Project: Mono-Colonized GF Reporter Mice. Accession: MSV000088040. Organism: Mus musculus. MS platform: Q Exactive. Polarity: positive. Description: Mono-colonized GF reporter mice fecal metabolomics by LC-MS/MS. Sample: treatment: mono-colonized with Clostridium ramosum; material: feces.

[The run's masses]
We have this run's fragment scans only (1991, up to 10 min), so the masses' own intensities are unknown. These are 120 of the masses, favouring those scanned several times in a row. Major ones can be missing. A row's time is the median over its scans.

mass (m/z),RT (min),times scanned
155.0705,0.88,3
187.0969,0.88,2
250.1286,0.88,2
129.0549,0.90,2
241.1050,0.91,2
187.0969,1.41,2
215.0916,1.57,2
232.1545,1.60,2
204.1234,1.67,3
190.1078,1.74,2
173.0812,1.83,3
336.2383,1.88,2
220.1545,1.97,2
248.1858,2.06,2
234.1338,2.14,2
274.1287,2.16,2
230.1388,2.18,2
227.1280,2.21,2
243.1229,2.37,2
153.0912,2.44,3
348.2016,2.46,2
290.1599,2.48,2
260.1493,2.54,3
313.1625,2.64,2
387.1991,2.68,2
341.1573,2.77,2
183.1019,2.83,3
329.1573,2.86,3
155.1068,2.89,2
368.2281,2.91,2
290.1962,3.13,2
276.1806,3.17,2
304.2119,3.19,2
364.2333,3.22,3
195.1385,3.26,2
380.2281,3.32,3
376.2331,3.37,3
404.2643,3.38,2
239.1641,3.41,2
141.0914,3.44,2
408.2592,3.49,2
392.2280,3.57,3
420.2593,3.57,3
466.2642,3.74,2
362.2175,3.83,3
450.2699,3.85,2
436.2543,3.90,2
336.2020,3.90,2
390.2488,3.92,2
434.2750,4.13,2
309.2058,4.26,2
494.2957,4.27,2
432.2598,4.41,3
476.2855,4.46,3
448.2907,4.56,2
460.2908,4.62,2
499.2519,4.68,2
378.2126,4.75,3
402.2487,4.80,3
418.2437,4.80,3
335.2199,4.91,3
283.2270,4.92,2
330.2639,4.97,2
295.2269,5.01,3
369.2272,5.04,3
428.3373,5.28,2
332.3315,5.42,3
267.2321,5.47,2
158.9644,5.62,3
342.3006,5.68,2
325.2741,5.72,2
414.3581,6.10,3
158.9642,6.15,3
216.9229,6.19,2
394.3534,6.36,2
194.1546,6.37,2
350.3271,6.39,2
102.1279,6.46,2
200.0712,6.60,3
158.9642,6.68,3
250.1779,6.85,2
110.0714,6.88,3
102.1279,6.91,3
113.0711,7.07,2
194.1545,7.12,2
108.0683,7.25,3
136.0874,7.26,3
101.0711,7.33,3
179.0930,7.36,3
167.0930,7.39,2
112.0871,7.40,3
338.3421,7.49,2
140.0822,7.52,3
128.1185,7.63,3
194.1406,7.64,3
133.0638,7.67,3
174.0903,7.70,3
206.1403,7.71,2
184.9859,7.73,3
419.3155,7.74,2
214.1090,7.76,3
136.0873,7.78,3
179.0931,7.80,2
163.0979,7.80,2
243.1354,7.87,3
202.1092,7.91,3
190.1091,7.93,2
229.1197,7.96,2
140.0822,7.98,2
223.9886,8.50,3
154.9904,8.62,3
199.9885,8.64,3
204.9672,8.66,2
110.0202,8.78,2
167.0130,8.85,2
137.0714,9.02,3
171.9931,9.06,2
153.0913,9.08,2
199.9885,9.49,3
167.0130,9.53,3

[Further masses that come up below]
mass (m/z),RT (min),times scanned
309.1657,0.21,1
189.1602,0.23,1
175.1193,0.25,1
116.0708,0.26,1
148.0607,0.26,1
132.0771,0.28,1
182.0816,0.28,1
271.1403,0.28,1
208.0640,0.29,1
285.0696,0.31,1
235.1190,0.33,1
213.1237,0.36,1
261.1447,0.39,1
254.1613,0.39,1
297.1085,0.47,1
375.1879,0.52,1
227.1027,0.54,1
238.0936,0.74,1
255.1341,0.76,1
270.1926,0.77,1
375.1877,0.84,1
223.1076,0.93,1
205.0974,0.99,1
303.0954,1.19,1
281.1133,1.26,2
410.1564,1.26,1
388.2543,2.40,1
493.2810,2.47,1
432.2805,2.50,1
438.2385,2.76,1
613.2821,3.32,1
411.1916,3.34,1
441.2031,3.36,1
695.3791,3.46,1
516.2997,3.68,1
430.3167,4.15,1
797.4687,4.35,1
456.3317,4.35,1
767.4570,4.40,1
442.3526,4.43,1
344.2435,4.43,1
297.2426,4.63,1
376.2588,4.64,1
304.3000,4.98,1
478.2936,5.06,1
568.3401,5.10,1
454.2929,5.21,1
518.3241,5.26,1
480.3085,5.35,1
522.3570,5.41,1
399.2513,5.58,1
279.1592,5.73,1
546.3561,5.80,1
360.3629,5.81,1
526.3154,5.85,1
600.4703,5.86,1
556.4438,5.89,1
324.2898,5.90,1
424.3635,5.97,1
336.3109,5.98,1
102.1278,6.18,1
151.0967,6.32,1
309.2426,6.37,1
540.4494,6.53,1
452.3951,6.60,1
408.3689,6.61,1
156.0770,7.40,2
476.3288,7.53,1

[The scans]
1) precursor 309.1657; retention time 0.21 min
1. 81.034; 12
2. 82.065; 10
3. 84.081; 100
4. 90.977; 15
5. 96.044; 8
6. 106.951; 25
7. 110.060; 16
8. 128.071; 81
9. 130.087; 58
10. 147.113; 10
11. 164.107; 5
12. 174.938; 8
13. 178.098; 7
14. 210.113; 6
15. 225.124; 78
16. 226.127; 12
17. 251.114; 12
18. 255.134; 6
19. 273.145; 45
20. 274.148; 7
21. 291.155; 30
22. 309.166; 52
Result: Putatively fructosyl-lysine (C12H24N2O7, [M+H]+): NC(CCCCNCC(=O)C(O)C(O)C(O)CO)C(=O)O. Compound class: Organic acids and derivatives / Carboxylic acids and derivatives.
Annotated peaks: 81.034 = C5H5O+; 82.065 = C5H8N+; 84.081 = C5H10N+; 96.044 = C5H6NO+; 110.060 = C6H8NO+; 128.071 = C6H10NO2+; 130.087 = C6H12NO2+ (*CCCCC(N)C(=O)O); 147.113 = C6H15N2O2+ (*NCCCCC(N)C(=O)O); 164.107 = C10H14NO+; 225.124 = C11H17N2O3+; 255.134 = C12H19N2O4+ loss of 3 H2O; 273.145 = C12H21N2O5+ loss of 2 H2O; 291.155 = C12H23N2O6+ loss of H2O; 309.166 = C12H25N2O7+ (precursor)

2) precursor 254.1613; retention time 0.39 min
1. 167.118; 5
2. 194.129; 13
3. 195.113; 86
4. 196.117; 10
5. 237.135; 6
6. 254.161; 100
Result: [M+H]+ of C11H19N5O2; a weak lead is Verpacamide A, NC(N)=NCCCC1NC(=O)C2CCCN2C1=O or something close to it. Likely class: Carboxylic acids and derivatives.
Annotated peaks: 167.118 = C9H15N2O+ loss of C2H5N3O; 194.129 = C10H16N3O+ loss of CH4N2O; 195.113 = C10H15N2O2+ loss of CH5N3; 237.135 = C11H17N4O2+ loss of NH3; 254.161 = C11H20N5O2+ (precursor)

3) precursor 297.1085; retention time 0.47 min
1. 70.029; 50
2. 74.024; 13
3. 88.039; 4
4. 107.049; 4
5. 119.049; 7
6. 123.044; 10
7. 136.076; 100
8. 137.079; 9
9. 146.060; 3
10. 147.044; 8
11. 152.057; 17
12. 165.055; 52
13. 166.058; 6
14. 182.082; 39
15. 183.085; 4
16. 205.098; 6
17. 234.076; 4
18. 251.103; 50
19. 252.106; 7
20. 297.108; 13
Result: Tentatively NC(CC(=O)NC(Cc1ccc(O)cc1)C(=O)O)C(=O)O (C13H16N2O6, [M+H]+).
Candidates for C13H16N2O6 [M+H]+, with the chance of each: NC(CC(=O)NC(Cc1ccc(O)cc1)C(=O)O)C(=O)O 0.62; Aspartyltyrosine, NC(CC(=O)O)C(=O)NC(Cc1ccc(O)cc1)C(=O)O 0.09; other 0.29
Annotated peaks: 70.029 = C3H4NO+; 74.024 = C2H4NO2+; 119.049 = C8H7O+; 123.044 = C7H7O2+; 136.076 = C8H10NO+; 147.044 = C9H7O2+; 165.055 = C9H9O3+; 182.082 = C9H12NO3+; 205.098 = C11H13N2O2+ loss of C2H4O4; 251.103 = C12H15N2O4+ loss of CH2O2; 297.108 = C13H17N2O6+ (precursor)

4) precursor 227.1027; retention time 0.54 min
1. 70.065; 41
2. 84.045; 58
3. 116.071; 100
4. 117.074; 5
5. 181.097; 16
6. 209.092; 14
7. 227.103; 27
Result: [M+H]+ of PyroGlu-Pro (C10H14N2O4); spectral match. O=C1CCC(C(=O)N2CCCC2C(=O)O)N1. Class: Organic acids and derivatives > Carboxylic acids and derivatives.
Annotated peaks: 70.065 = C4H8N+ pyrrolinium (proline/pyrrolidine immonium); 84.045 = C4H6NO+ (*C1CCC(=O)N1); 116.071 = C5H10NO2+; 181.097 = C9H13N2O2+ loss of CH2O2; 209.092 = C10H13N2O3+ loss of H2O; 227.103 = C10H15N2O4+ (precursor)

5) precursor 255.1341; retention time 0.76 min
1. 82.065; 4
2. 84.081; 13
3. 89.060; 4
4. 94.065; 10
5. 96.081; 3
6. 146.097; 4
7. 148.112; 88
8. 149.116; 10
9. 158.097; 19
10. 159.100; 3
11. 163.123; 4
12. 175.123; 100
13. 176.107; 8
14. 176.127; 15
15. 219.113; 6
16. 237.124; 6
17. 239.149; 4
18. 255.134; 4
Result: Tentatively pyrraline, NC(CCCCn1c(C=O)ccc1CO)C(=O)O (C12H18N2O4, [M+H]+). Likely class: Carboxylic acids and derivatives.
Candidates for C12H18N2O4 [M+H]+, with the chance of each: pyrraline, NC(CCCCn1c(C=O)ccc1CO)C(=O)O 0.69; NC(CCCCc1cc(CO)[nH]c1C=O)C(=O)O 0.04; other 0.27
Annotated peaks: 84.081 = C5H10N+; 89.060 = C4H9O2+; 94.065 = C6H8N+; 148.112 = C10H14N+; 158.097 = C11H12N+; 175.123 = C11H15N2+ loss of CH4O4; 176.107 = C11H14NO+ loss of CH5NO3; 219.113 = C12H15N2O2+ loss of 2 H2O; 237.124 = C12H17N2O3+ loss of H2O; 255.134 = C12H19N2O4+ (precursor)

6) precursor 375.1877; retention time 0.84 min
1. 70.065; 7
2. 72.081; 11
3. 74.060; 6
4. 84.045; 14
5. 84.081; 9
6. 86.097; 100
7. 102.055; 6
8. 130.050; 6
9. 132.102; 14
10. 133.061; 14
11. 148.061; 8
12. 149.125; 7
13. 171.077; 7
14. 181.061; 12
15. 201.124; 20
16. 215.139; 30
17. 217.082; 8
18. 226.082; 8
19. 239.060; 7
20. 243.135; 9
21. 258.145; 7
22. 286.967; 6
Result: [M+H]+ of C15H26N4O7; a weak lead is Leu-Glu-Asn, CC(C)CC(N)C(=O)NC(CCC(=O)O)C(=O)NC(CC(N)=O)C(=O)O or something close to it.
Candidates for C15H26N4O7 [M+H]+, with the chance of each: Leu-Glu-Asn, CC(C)CC(N)C(=O)NC(CCC(=O)O)C(=O)NC(CC(N)=O)C(=O)O 0.05; Leu-Asp-Gln, CC(C)CC(N)C(=O)NC(CC(=O)O)C(=O)NC(CCC(N)=O)C(=O)O 0.03; Ile-Glu-Asn, CCC(C)C(N)C(=O)NC(CCC(=O)O)C(=O)NC(CC(N)=O)C(=O)O 0.03; other 0.89
Annotated peaks: 70.065 = C4H8N+; 72.081 = C4H10N+; 74.060 = C3H8NO+; 84.045 = C4H6NO+; 84.081 = C5H10N+; 86.097 = C5H12N+; 102.055 = C4H8NO2+; 130.050 = C5H8NO3+; 132.102 = C6H14NO2+; 133.061 = C4H9N2O3+; 148.061 = C5H10NO4+; 171.077 = C7H11N2O3+; 181.061 = C8H9N2O3+; 201.124 = C9H17N2O3+; 215.139 = C10H19N2O3+; 217.082 = C8H13N2O5+; 226.082 = C9H12N3O4+; 243.135 = C11H19N2O4+; 258.145 = C11H20N3O4+

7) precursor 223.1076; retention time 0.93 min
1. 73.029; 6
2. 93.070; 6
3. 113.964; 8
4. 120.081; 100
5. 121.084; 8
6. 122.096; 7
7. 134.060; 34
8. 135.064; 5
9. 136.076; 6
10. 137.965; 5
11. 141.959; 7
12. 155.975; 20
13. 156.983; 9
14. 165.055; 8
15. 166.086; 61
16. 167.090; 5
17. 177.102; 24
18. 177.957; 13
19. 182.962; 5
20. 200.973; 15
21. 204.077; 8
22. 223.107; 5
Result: Formula C11H14N2O3, ion [M+H]+. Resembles Glycyl-L-phenylalanine (NCC(=O)NC(Cc1ccccc1)C(=O)O) but not peak for peak; possibly an isomer.
Annotated peaks: 93.070 = C7H9+; 120.081 = C8H10N+; 122.096 = C8H12N+; 134.060 = C8H8NO+ loss of C3H7NO2; 165.055 = C9H9O3+ loss of C2H6N2; 166.086 = C9H12NO2+ loss of C2H3NO; 177.102 = C10H13N2O+ loss of CH2O2; 223.107 = C11H15N2O3+ (precursor)

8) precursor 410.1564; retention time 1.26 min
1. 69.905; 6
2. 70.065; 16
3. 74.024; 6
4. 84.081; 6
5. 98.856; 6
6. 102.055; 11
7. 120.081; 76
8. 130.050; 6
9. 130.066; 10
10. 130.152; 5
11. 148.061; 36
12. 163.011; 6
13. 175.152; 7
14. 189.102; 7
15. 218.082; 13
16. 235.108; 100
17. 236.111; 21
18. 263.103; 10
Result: [M+H]+ of C18H23N3O8; a weak lead is Asp-Phe-Glu, NC(CC(=O)O)C(=O)NC(Cc1ccccc1)C(=O)NC(CCC(=O)O)C(=O)O or something close to it.
Annotated peaks: 70.065 = C4H8N+; 74.024 = C2H4NO2+; 84.081 = C5H10N+; 102.055 = C4H8NO2+; 120.081 = C8H10N+; 130.050 = C5H8NO3+; 130.066 = C9H8N+; 148.061 = C5H10NO4+; 189.102 = C11H13N2O+; 218.082 = C12H12NO3+; 235.108 = C12H15N2O3+; 263.103 = C13H15N2O4+

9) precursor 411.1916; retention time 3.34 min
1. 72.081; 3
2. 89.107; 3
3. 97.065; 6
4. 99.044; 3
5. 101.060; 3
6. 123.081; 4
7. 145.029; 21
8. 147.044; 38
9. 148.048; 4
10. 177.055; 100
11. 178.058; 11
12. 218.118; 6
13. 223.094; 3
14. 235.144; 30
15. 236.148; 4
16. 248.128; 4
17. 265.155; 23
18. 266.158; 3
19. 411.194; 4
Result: [M+H]+ of C23H26N2O5, probably COc1cc(C=CC(=O)NCCCCNC(=O)C=Cc2ccc(O)cc2)ccc1O. Likely class: Cinnamic acids and derivatives.
Candidates for C23H26N2O5 [M+H]+, with the chance of each: COc1cc(C=CC(=O)NCCCCNC(=O)C=Cc2ccc(O)cc2)ccc1O 0.71; Coumaroyl feruloylputrescine, COc1cc(C=CC(=O)N(CCCCN)C(=O)C=Cc2ccc(O)cc2)ccc1O 0.04; other 0.25
Annotated peaks: 97.065 = C6H9O+; 145.029 = C9H5O2+; 147.044 = C9H7O2+ coumaroyl acylium; 177.055 = C10H9O3+ feruloyl acylium; 218.118 = C13H16NO2+ (*CCCCNC(=O)C=Cc1ccc(O)cc1); 235.144 = C13H19N2O2+ (*NCCCCNC(=O)C=Cc1ccc(O)cc1); 248.128 = C14H18NO3+ (*CCCCNC(=O)C=Cc1ccc(O)c(OC)c1); 265.155 = C14H21N2O3+; 411.194 = C23H27N2O5+ (precursor)

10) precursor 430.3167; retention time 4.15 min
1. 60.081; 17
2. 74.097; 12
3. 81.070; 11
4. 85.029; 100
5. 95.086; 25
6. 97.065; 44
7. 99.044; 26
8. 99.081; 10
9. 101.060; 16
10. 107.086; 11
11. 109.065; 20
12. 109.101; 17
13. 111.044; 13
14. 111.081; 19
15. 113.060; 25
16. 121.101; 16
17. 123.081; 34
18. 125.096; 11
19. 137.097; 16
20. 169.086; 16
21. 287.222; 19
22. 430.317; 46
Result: Fragments are those of a acylcarnitine. Mass fits CAR 16:1;O2, C23H43NO6, as [M+H]+.
Annotated peaks: 60.081 = C3H10N+; 74.097 = C4H12N+; 81.070 = C6H9+; 85.029 = C4H5O2+; 95.086 = C7H11+; 97.065 = C6H9O+; 99.044 = C5H7O2+; 99.081 = C6H11O+; 101.060 = C5H9O2+; 107.086 = C8H11+; 109.065 = C7H9O+; 109.101 = C8H13+; 111.044 = C6H7O2+; 111.081 = C7H11O+; 113.060 = C6H9O2+; 125.096 = C8H13O+; 169.086 = C9H13O3+; 287.222 = C16H31O4+; 430.317 = C23H44NO6+ (precursor)

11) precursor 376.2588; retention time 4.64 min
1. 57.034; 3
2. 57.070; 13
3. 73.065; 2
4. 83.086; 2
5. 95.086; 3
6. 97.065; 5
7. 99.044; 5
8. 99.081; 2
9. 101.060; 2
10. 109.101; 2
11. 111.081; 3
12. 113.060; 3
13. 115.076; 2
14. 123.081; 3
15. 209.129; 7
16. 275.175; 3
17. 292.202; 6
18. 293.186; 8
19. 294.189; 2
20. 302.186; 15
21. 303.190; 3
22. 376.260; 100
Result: Tentatively CC(C)(C)C(=O)Nc1cc(NC(=O)C(C)(C)C)cc(NC(=O)C(C)(C)C)c1 (C21H33N3O3, [M+H]+).
Candidates for C21H33N3O3 [M+H]+, with the chance of each: CC(C)(C)C(=O)Nc1cc(NC(=O)C(C)(C)C)cc(NC(=O)C(C)(C)C)c1 0.57; CC(C)(C)C(=O)Nc1cccc(NC(=O)C(C)(C)C)c1NC(=O)C(C)(C)C 0.04; other 0.39
Annotated peaks: 57.034 = C3H5O+; 57.070 = C4H9+; 73.065 = C4H9O+; 83.086 = C6H11+; 95.086 = C7H11+; 97.065 = C6H9O+; 99.044 = C5H7O2+; 99.081 = C6H11O+; 101.060 = C5H9O2+; 109.101 = C8H13+; 111.081 = C7H11O+; 113.060 = C6H9O2+; 115.076 = C6H11O2+; 209.129 = C11H17N2O2+; 275.175 = C16H23N2O2+; 292.202 = C16H26N3O2+ loss of C5H8O; 293.186 = C16H25N2O3+ loss of C5H9N; 302.186 = C17H24N3O2+ loss of C4H10O; 376.260 = C21H34N3O3+ (precursor)

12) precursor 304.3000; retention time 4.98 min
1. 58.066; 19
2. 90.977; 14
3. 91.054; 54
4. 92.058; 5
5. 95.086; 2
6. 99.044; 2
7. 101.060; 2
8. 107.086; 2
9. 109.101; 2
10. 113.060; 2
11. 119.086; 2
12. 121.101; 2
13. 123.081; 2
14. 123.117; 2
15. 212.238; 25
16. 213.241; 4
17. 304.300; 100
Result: Benzododecinium, CCCCCCCCCCCC[N+](C)(C)Cc1ccccc1 or a close isomer (C21H38N, [M]+). Likely class: Benzene and substituted derivatives.
Annotated peaks: 58.066 = C3H8N+; 91.054 = C7H7+; 109.101 = C8H13+; 123.117 = C9H15+; 212.238 = C14H30N+ loss of C7H8; 304.300 = C21H38N+ (precursor)

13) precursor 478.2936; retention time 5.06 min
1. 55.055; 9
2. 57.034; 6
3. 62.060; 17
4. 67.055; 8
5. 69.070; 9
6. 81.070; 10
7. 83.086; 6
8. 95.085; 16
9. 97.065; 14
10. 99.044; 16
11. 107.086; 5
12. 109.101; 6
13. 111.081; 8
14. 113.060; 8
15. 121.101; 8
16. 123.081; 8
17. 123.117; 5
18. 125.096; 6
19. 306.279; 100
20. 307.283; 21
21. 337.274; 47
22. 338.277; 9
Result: Level 3: LPE 18:2 | C23H44NO7P | [M+H]+.
Annotated peaks: 55.055 = C4H7+; 57.034 = C3H5O+; 62.060 = C2H8NO+; 67.055 = C5H7+; 69.070 = C5H9+; 81.070 = C6H9+; 83.086 = C6H11+; 95.085 = C7H11+; 97.065 = C6H9O+; 99.044 = C5H7O2+; 107.086 = C8H11+; 109.101 = C8H13+; 111.081 = C7H11O+; 113.060 = C6H9O2+; 123.117 = C9H15+; 125.096 = C8H13O+; 306.279 = C20H36NO+; 337.274 = C21H37O3+

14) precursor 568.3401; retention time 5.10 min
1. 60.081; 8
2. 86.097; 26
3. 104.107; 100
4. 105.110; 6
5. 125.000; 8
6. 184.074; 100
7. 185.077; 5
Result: lysophosphatidylcholine; LPC 22:6; C30H50NO7P; [M+H]+.
Annotated peaks: 60.081 = C3H10N+; 86.097 = C5H12N+; 104.107 = C5H14NO+; 125.000 = C2H6O4P+; 184.074 = C5H15NO4P+

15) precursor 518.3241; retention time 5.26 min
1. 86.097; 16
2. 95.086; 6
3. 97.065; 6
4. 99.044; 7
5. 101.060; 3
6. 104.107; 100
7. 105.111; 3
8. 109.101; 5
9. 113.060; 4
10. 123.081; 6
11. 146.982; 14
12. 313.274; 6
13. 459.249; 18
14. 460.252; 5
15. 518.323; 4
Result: Level 3: C24H50NO7P | [M+Na]+ | LPC 16:0 or isomer. The spectrum gives chain length, not branching or attachment site.
Annotated peaks: 86.097 = C5H12N+; 95.086 = C7H11+; 104.107 = C5H14NO+; 109.101 = C8H13+; 146.982 = C2H5NaO4P+; 313.274 = C19H37O3+; 459.249 = C21H41NaO7P+ loss of C3H9N; 518.323 = C24H50NNaO7P+ (precursor)

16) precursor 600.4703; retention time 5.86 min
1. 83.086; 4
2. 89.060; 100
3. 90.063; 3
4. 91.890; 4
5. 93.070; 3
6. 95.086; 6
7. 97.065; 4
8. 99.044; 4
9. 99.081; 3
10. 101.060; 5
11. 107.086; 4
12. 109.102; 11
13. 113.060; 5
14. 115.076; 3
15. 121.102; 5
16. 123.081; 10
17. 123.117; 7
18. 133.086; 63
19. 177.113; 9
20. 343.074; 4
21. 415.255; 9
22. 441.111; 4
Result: Likely Polidocanol, CCCCCCCCCCCCOCCOCCOCCOCCOCCOCCOCCOCCOCCO or a close isomer (C30H62O10, [M+NH4]+).
Annotated peaks: 83.086 = C6H11+; 89.060 = C4H9O2+; 95.086 = C7H11+; 99.044 = C5H7O2+; 101.060 = C5H9O2+; 107.086 = C8H11+; 109.102 = C8H13+; 113.060 = C6H9O2+; 123.117 = C9H15+; 133.086 = C6H13O3+; 177.113 = C8H17O4+; 415.255 = C18H39O10+

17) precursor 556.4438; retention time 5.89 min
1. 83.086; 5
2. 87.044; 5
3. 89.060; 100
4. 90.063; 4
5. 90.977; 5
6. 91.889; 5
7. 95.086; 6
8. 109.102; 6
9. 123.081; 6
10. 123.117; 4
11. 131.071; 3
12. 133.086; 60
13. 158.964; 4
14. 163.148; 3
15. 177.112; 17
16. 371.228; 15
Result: Likely Octaethylene glycol monododecyl ether, CCCCCCCCCCCCOCCOCCOCCOCCOCCOCCOCCOCCO or a close isomer (C28H58O9, [M+NH4]+). Likely class: Organooxygen compounds.
Annotated peaks: 83.086 = C6H11+; 87.044 = C4H7O2+; 89.060 = C4H9O2+; 95.086 = C7H11+; 109.102 = C8H13+; 123.117 = C9H15+; 133.086 = C6H13O3+; 177.112 = C8H17O4+; 371.228 = C16H35O9+

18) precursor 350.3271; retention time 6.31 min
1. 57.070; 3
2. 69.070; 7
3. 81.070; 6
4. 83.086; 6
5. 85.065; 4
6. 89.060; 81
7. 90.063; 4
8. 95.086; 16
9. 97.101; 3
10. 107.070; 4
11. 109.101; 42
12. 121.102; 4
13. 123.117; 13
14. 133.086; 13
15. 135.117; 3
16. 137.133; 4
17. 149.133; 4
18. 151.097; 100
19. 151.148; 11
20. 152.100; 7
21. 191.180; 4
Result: [M+NH4]+ of C19H40O4; a weak lead is 2-[2-(2-tridecoxyethoxy)ethoxy]ethanol, CCCCCCCCCCCCCOCCOCCOCCO or something close to it. Likely class: Organooxygen compounds.
Candidates for C19H40O4 [M+NH4]+, with the chance of each: 2-[2-(2-tridecoxyethoxy)ethoxy]ethanol, CCCCCCCCCCCCCOCCOCCOCCO 0.38; 2-[2-(2-tridecan-2-yloxyethoxy)ethoxy]ethanol, CCCCCCCCCCCC(C)OCCOCCOCCO 0.05; 2-[2-[2-(11-methyldodecoxy)ethoxy]ethoxy]ethanol, CC(C)CCCCCCCCCCOCCOCCOCCO 0.04; other 0.53
Annotated peaks: 69.070 = C5H9+; 81.070 = C6H9+; 83.086 = C6H11+; 85.065 = C5H9O+; 95.086 = C7H11+; 107.070 = C4H11O3+; 109.101 = C8H13+; 123.117 = C9H15+; 137.133 = C10H17+; 149.133 = C11H17+; 151.097 = C6H15O4+; 151.148 = C11H19+; 191.180 = C14H23+

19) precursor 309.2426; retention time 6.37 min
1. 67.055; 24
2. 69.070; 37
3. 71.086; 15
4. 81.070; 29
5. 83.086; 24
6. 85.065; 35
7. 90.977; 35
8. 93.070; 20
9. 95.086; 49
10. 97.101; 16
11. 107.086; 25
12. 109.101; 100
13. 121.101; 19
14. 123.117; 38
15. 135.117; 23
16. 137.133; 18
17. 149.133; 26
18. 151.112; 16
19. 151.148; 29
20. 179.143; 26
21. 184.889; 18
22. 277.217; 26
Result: A weak lead: FA 18:3;O methyl ester, C19H32O3, [M+H]+.
Annotated peaks: 67.055 = C5H7+; 69.070 = C5H9+; 71.086 = C5H11+; 81.070 = C6H9+; 83.086 = C6H11+; 85.065 = C5H9O+; 93.070 = C7H9+; 95.086 = C7H11+; 97.101 = C7H13+; 107.086 = C8H11+; 109.101 = C8H13+; 123.117 = C9H15+; 135.117 = C10H15+; 137.133 = C10H17+; 149.133 = C11H17+; 151.112 = C10H15O+; 151.148 = C11H19+; 179.143 = C12H19O+; 277.217 = C18H29O2+ loss of CH4O

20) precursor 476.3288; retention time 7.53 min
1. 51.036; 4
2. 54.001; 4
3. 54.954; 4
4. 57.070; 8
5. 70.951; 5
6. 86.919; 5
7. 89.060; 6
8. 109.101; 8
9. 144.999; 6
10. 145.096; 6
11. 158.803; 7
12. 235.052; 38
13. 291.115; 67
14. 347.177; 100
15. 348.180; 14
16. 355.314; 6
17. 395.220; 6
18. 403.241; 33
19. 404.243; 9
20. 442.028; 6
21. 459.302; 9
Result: Tentatively bis(2,4-ditert-butylphenyl) hydrogen phosphite, CC(C)(C)c1ccc(OP(O)Oc2ccc(C(C)(C)C)cc2C(C)(C)C)c(C(C)(C)C)c1 (C28H43O3P, [M+NH4]+).
Candidates for C28H43O3P [M+NH4]+, with the chance of each: bis(2,4-ditert-butylphenyl) hydrogen phosphite, CC(C)(C)c1ccc(OP(O)Oc2ccc(C(C)(C)C)cc2C(C)(C)C)c(C(C)(C)C)c1 0.56; other 0.44
Annotated peaks: 57.070 = C4H9+; 109.101 = C8H13+; 235.052 = C12H12O3P+; 291.115 = C16H20O3P+; 347.177 = C20H28O3P+; 403.241 = C24H36O3P+ loss of C4H11N; 459.302 = C28H44O3P+ loss of NH3

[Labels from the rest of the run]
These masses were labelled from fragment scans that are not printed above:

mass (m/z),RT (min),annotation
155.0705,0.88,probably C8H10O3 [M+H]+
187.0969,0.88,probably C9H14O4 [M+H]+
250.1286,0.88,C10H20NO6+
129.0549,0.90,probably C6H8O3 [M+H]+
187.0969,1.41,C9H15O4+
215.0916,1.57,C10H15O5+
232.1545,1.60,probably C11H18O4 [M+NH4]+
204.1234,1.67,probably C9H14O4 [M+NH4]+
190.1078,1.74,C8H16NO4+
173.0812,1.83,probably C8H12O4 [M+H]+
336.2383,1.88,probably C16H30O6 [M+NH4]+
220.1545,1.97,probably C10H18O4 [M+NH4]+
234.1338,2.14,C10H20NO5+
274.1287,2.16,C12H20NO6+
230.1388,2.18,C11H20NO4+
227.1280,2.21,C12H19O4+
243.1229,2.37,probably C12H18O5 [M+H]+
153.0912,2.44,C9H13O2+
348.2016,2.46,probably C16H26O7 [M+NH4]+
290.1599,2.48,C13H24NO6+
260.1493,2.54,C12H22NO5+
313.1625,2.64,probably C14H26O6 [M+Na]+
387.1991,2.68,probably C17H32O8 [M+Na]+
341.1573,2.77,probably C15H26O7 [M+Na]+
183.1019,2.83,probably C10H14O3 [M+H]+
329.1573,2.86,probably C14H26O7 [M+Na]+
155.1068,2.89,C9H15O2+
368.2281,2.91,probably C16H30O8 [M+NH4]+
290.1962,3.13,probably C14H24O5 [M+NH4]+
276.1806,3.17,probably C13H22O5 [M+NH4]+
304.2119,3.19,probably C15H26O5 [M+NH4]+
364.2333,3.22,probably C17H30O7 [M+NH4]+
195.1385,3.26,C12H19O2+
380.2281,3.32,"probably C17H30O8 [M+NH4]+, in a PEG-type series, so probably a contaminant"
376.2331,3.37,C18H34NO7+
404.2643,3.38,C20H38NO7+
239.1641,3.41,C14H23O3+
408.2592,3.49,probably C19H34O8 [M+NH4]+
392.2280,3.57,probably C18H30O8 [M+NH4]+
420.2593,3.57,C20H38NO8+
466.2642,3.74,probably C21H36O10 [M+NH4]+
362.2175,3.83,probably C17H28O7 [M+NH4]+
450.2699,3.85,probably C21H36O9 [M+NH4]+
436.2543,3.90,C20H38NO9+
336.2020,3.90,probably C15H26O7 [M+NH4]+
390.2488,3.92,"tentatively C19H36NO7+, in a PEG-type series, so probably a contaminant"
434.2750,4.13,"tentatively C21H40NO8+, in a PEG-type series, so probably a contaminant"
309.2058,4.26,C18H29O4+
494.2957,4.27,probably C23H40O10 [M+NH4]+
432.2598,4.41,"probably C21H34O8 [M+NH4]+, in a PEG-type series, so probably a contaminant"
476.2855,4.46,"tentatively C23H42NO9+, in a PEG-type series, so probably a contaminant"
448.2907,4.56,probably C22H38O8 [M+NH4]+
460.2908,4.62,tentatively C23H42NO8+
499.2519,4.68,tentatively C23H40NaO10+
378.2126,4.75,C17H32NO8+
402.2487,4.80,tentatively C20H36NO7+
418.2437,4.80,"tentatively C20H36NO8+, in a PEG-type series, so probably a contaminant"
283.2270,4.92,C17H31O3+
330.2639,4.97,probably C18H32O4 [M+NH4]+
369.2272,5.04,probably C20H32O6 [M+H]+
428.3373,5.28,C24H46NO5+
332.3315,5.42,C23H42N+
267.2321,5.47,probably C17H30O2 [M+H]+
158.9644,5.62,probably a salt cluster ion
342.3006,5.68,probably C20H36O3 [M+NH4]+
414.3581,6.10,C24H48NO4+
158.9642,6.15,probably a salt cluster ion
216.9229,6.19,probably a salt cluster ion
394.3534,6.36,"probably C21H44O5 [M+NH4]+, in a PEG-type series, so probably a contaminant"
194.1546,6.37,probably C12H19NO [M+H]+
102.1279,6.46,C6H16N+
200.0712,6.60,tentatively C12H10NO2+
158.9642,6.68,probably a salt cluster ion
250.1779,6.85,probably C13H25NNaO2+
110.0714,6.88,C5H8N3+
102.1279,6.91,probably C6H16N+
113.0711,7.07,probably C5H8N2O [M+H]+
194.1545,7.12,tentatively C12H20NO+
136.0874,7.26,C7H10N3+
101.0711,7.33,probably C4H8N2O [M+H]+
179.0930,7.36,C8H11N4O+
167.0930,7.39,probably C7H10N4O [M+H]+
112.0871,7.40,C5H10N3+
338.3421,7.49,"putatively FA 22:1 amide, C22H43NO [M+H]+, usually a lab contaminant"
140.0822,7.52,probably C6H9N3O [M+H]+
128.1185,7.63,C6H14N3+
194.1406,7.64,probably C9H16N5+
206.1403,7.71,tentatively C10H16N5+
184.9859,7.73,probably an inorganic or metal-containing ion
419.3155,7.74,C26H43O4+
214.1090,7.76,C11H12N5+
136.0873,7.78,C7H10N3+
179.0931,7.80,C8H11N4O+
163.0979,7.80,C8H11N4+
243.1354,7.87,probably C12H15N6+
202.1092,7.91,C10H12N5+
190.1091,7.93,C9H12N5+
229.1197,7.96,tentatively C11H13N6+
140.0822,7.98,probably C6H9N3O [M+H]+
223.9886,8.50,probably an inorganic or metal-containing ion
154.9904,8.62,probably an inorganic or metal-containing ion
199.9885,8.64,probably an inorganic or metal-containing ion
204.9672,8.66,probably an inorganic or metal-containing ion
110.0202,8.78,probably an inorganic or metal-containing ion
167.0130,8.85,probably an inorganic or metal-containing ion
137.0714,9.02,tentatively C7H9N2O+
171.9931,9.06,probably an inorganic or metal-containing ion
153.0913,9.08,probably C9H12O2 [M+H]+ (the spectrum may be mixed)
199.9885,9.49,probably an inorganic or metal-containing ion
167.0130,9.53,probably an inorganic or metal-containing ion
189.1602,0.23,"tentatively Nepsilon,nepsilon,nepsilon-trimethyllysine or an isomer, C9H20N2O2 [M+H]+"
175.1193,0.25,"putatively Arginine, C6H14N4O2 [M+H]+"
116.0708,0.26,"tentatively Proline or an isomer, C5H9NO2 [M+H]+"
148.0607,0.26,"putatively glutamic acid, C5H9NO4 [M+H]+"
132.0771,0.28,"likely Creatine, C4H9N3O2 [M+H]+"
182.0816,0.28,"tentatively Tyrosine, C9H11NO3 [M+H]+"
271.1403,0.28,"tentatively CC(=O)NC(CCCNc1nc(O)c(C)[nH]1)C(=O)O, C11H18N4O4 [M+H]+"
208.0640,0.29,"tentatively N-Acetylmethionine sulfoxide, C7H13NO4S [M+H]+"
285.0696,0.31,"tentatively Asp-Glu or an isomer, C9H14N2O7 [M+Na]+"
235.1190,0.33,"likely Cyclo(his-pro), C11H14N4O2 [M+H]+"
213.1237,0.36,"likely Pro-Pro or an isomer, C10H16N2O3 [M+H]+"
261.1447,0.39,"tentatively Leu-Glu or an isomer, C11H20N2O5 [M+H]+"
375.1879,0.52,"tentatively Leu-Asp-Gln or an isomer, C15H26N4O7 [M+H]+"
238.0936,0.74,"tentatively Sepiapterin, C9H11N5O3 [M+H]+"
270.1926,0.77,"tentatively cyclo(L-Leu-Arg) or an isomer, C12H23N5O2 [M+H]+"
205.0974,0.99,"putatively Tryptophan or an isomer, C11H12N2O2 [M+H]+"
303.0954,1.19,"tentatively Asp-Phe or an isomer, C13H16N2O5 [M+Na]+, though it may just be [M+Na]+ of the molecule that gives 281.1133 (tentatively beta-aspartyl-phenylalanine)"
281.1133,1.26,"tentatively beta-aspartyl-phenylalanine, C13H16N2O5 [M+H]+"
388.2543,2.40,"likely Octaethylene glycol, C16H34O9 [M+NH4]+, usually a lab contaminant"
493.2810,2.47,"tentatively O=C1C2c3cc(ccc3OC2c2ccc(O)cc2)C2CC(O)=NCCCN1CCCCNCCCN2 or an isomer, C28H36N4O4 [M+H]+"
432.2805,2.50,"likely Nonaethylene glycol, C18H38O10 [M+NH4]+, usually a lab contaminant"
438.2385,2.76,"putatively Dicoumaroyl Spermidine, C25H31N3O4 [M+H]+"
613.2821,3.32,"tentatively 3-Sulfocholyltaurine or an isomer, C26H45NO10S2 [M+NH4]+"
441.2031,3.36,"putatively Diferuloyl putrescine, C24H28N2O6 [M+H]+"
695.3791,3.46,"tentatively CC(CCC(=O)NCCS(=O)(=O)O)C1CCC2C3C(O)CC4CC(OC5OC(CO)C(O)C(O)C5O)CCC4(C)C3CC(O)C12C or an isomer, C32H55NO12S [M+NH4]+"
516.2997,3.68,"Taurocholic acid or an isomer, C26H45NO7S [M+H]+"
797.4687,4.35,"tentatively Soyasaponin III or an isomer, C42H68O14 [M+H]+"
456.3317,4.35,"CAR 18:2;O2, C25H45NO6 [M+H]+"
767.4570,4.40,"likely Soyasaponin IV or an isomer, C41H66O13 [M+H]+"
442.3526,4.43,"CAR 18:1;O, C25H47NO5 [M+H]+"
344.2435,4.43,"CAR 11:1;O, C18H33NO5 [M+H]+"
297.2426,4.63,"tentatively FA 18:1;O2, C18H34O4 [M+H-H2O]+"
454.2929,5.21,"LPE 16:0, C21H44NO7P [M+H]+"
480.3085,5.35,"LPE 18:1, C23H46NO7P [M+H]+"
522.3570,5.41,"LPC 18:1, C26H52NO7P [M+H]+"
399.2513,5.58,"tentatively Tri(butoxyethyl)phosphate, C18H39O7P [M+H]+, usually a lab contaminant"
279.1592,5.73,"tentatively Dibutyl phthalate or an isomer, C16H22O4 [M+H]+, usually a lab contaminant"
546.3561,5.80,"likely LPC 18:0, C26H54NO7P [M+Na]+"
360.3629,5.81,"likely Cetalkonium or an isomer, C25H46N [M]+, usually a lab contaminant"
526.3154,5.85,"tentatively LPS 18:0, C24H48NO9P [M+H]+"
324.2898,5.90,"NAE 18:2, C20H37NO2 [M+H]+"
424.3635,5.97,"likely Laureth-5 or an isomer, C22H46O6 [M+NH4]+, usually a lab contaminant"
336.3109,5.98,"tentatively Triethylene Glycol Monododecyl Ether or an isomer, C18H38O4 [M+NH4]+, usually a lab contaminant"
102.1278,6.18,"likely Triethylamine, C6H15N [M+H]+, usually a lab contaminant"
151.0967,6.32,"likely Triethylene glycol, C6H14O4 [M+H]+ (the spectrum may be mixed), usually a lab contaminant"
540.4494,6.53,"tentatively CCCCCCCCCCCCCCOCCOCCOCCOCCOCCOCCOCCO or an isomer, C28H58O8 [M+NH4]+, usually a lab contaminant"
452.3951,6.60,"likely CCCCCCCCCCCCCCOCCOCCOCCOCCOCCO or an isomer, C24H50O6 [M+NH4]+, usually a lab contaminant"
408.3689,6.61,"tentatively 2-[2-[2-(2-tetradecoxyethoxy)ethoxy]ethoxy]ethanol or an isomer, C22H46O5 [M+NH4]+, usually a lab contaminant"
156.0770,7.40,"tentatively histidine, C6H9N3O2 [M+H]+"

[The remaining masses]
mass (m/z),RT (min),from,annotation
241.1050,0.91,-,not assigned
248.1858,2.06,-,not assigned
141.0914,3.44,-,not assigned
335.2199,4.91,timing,probably [M+Na]+ of the molecule that gives 330.2639 (C18H32O4)
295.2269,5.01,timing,probably [M+H-H2O]+ of the molecule that gives 330.2639 (C18H32O4)
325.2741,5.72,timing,probably [M+H]+ of the molecule that gives 342.3006 (C20H36O3)
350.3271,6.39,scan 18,"tentatively 2-[2-(2-tridecoxyethoxy)ethoxy]ethanol or an isomer, C19H40O4 [M+NH4]+, usually a lab contaminant"
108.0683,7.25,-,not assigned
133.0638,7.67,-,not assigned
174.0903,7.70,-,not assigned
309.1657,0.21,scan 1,"putatively fructosyl-lysine, C12H24N2O7 [M+H]+"
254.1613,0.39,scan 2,"tentatively Verpacamide A or an isomer, C11H19N5O2 [M+H]+"
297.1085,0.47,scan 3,"tentatively NC(CC(=O)NC(Cc1ccc(O)cc1)C(=O)O)C(=O)O, C13H16N2O6 [M+H]+"
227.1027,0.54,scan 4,"putatively PyroGlu-Pro, C10H14N2O4 [M+H]+"
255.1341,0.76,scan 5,"tentatively pyrraline, C12H18N2O4 [M+H]+"
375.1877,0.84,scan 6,"tentatively Leu-Glu-Asn or an isomer, C15H26N4O7 [M+H]+"
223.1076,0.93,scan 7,"tentatively Glycyl-L-phenylalanine or an isomer, C11H14N2O3 [M+H]+"
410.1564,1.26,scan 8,"tentatively Asp-Phe-Glu or an isomer, C18H23N3O8 [M+H]+"
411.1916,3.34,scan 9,"likely COc1cc(C=CC(=O)NCCCCNC(=O)C=Cc2ccc(O)cc2)ccc1O, C23H26N2O5 [M+H]+"
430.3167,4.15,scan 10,"CAR 16:1;O2, C23H43NO6 [M+H]+"
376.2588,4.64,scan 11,"tentatively CC(C)(C)C(=O)Nc1cc(NC(=O)C(C)(C)C)cc(NC(=O)C(C)(C)C)c1, C21H33N3O3 [M+H]+, usually a lab contaminant"
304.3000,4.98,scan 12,"Benzododecinium or an isomer, C21H38N [M]+, usually a lab contaminant"
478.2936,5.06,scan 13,"LPE 18:2, C23H44NO7P [M+H]+"
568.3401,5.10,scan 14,"LPC 22:6, C30H50NO7P [M+H]+"
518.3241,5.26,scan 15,"tentatively LPC 16:0 or an isomer, C24H50NO7P [M+Na]+"
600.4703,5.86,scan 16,"likely Polidocanol or an isomer, C30H62O10 [M+NH4]+, usually a lab contaminant"
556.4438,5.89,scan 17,"likely Octaethylene glycol monododecyl ether or an isomer, C28H58O9 [M+NH4]+, usually a lab contaminant"
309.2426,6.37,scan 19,"tentatively FA 18:3;O methyl ester, C19H32O3 [M+H]+"
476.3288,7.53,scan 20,"tentatively bis(2,4-ditert-butylphenyl) hydrogen phosphite, C28H43O3P [M+NH4]+, usually a lab contaminant"

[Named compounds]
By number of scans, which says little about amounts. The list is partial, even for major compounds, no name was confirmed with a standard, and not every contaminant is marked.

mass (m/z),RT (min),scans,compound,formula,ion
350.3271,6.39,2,"tentatively 2-[2-(2-tridecoxyethoxy)ethoxy]ethanol or an isomer, usually a lab contaminant",C19H40O4,[M+NH4]+
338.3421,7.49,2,"putatively FA 22:1 amide, usually a lab contaminant",C22H43NO,[M+H]+
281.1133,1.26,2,tentatively beta-aspartyl-phenylalanine,C13H16N2O5,[M+H]+
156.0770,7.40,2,tentatively histidine,C6H9N3O2,[M+H]+
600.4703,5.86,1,"likely Polidocanol or an isomer, usually a lab contaminant",C30H62O10,[M+NH4]+
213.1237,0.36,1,likely Pro-Pro or an isomer,C10H16N2O3,[M+H]+
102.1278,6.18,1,"likely Triethylamine, usually a lab contaminant",C6H15N,[M+H]+
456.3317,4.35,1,CAR 18:2;O2,C25H45NO6,[M+H]+
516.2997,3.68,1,Taurocholic acid or an isomer,C26H45NO7S,[M+H]+
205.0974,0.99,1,putatively Tryptophan or an isomer,C11H12N2O2,[M+H]+
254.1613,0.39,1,tentatively Verpacamide A or an isomer,C11H19N5O2,[M+H]+
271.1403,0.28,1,tentatively CC(=O)NC(CCCNc1nc(O)c(C)[nH]1)C(=O)O,C11H18N4O4,[M+H]+
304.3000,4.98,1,"Benzododecinium or an isomer, usually a lab contaminant",C21H38N,[M]+
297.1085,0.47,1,tentatively NC(CC(=O)NC(Cc1ccc(O)cc1)C(=O)O)C(=O)O,C13H16N2O6,[M+H]+
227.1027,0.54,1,putatively PyroGlu-Pro,C10H14N2O4,[M+H]+
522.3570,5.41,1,LPC 18:1,C26H52NO7P,[M+H]+
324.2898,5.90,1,NAE 18:2,C20H37NO2,[M+H]+
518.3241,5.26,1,tentatively LPC 16:0 or an isomer,C24H50NO7P,[M+Na]+
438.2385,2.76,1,putatively Dicoumaroyl Spermidine,C25H31N3O4,[M+H]+
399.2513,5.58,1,"tentatively Tri(butoxyethyl)phosphate, usually a lab contaminant",C18H39O7P,[M+H]+
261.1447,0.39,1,tentatively Leu-Glu or an isomer,C11H20N2O5,[M+H]+
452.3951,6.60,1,"likely CCCCCCCCCCCCCCOCCOCCOCCOCCOCCO or an isomer, usually a lab contaminant",C24H50O6,[M+NH4]+
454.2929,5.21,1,LPE 16:0,C21H44NO7P,[M+H]+
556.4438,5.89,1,"likely Octaethylene glycol monododecyl ether or an isomer, usually a lab contaminant",C28H58O9,[M+NH4]+
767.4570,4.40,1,likely Soyasaponin IV or an isomer,C41H66O13,[M+H]+
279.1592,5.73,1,"tentatively Dibutyl phthalate or an isomer, usually a lab contaminant",C16H22O4,[M+H]+
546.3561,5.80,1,likely LPC 18:0,C26H54NO7P,[M+Na]+
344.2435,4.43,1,CAR 11:1;O,C18H33NO5,[M+H]+
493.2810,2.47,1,tentatively O=C1C2c3cc(ccc3OC2c2ccc(O)cc2)C2CC(O)=NCCCN1CCCCNCCCN2 or an isomer,C28H36N4O4,[M+H]+
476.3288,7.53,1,"tentatively bis(2,4-ditert-butylphenyl) hydrogen phosphite, usually a lab contaminant",C28H43O3P,[M+NH4]+
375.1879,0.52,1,tentatively Leu-Asp-Gln or an isomer,C15H26N4O7,[M+H]+
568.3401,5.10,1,LPC 22:6,C30H50NO7P,[M+H]+
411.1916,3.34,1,likely COc1cc(C=CC(=O)NCCCCNC(=O)C=Cc2ccc(O)cc2)ccc1O,C23H26N2O5,[M+H]+
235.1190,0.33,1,likely Cyclo(his-pro),C11H14N4O2,[M+H]+
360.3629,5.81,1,"likely Cetalkonium or an isomer, usually a lab contaminant",C25H46N,[M]+
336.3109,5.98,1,"tentatively Triethylene Glycol Monododecyl Ether or an isomer, usually a lab contaminant",C18H38O4,[M+NH4]+
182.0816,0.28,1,tentatively Tyrosine,C9H11NO3,[M+H]+
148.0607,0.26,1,putatively glutamic acid,C5H9NO4,[M+H]+
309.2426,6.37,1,tentatively FA 18:3;O methyl ester,C19H32O3,[M+H]+
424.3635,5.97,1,"likely Laureth-5 or an isomer, usually a lab contaminant",C22H46O6,[M+NH4]+
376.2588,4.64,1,"tentatively CC(C)(C)C(=O)Nc1cc(NC(=O)C(C)(C)C)cc(NC(=O)C(C)(C)C)c1, usually a lab contaminant",C21H33N3O3,[M+H]+
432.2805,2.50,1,"likely Nonaethylene glycol, usually a lab contaminant",C18H38O10,[M+NH4]+
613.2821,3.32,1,tentatively 3-Sulfocholyltaurine or an isomer,C26H45NO10S2,[M+NH4]+
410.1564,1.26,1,tentatively Asp-Phe-Glu or an isomer,C18H23N3O8,[M+H]+
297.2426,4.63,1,tentatively FA 18:1;O2,C18H34O4,[M+H-H2O]+
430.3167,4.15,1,CAR 16:1;O2,C23H43NO6,[M+H]+
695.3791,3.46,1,tentatively CC(CCC(=O)NCCS(=O)(=O)O)C1CCC2C3C(O)CC4CC(OC5OC(CO)C(O)C(O)C5O)CCC4(C)C3CC(O)C12C or an isomer,C32H55NO12S,[M+NH4]+
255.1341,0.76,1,tentatively pyrraline,C12H18N2O4,[M+H]+
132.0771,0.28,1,likely Creatine,C4H9N3O2,[M+H]+
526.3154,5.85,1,tentatively LPS 18:0,C24H48NO9P,[M+H]+
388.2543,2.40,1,"likely Octaethylene glycol, usually a lab contaminant",C16H34O9,[M+NH4]+
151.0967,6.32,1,"likely Triethylene glycol (the spectrum may be mixed), usually a lab contaminant",C6H14O4,[M+H]+
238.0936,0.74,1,tentatively Sepiapterin,C9H11N5O3,[M+H]+
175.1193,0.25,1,putatively Arginine,C6H14N4O2,[M+H]+
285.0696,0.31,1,tentatively Asp-Glu or an isomer,C9H14N2O7,[M+Na]+
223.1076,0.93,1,tentatively Glycyl-L-phenylalanine or an isomer,C11H14N2O3,[M+H]+
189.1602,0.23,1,"tentatively Nepsilon,nepsilon,nepsilon-trimethyllysine or an isomer",C9H20N2O2,[M+H]+
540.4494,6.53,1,"tentatively CCCCCCCCCCCCCCOCCOCCOCCOCCOCCOCCOCCO or an isomer, usually a lab contaminant",C28H58O8,[M+NH4]+
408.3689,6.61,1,"tentatively 2-[2-[2-(2-tetradecoxyethoxy)ethoxy]ethoxy]ethanol or an isomer, usually a lab contaminant",C22H46O5,[M+NH4]+
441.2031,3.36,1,putatively Diferuloyl putrescine,C24H28N2O6,[M+H]+
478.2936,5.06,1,LPE 18:2,C23H44NO7P,[M+H]+
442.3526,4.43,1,CAR 18:1;O,C25H47NO5,[M+H]+
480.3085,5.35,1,LPE 18:1,C23H46NO7P,[M+H]+
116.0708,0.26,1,tentatively Proline or an isomer,C5H9NO2,[M+H]+
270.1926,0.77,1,tentatively cyclo(L-Leu-Arg) or an isomer,C12H23N5O2,[M+H]+
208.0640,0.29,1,tentatively N-Acetylmethionine sulfoxide,C7H13NO4S,[M+H]+
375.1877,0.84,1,tentatively Leu-Glu-Asn or an isomer,C15H26N4O7,[M+H]+
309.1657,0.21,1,putatively fructosyl-lysine,C12H24N2O7,[M+H]+
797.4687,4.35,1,tentatively Soyasaponin III or an isomer,C42H68O14,[M+H]+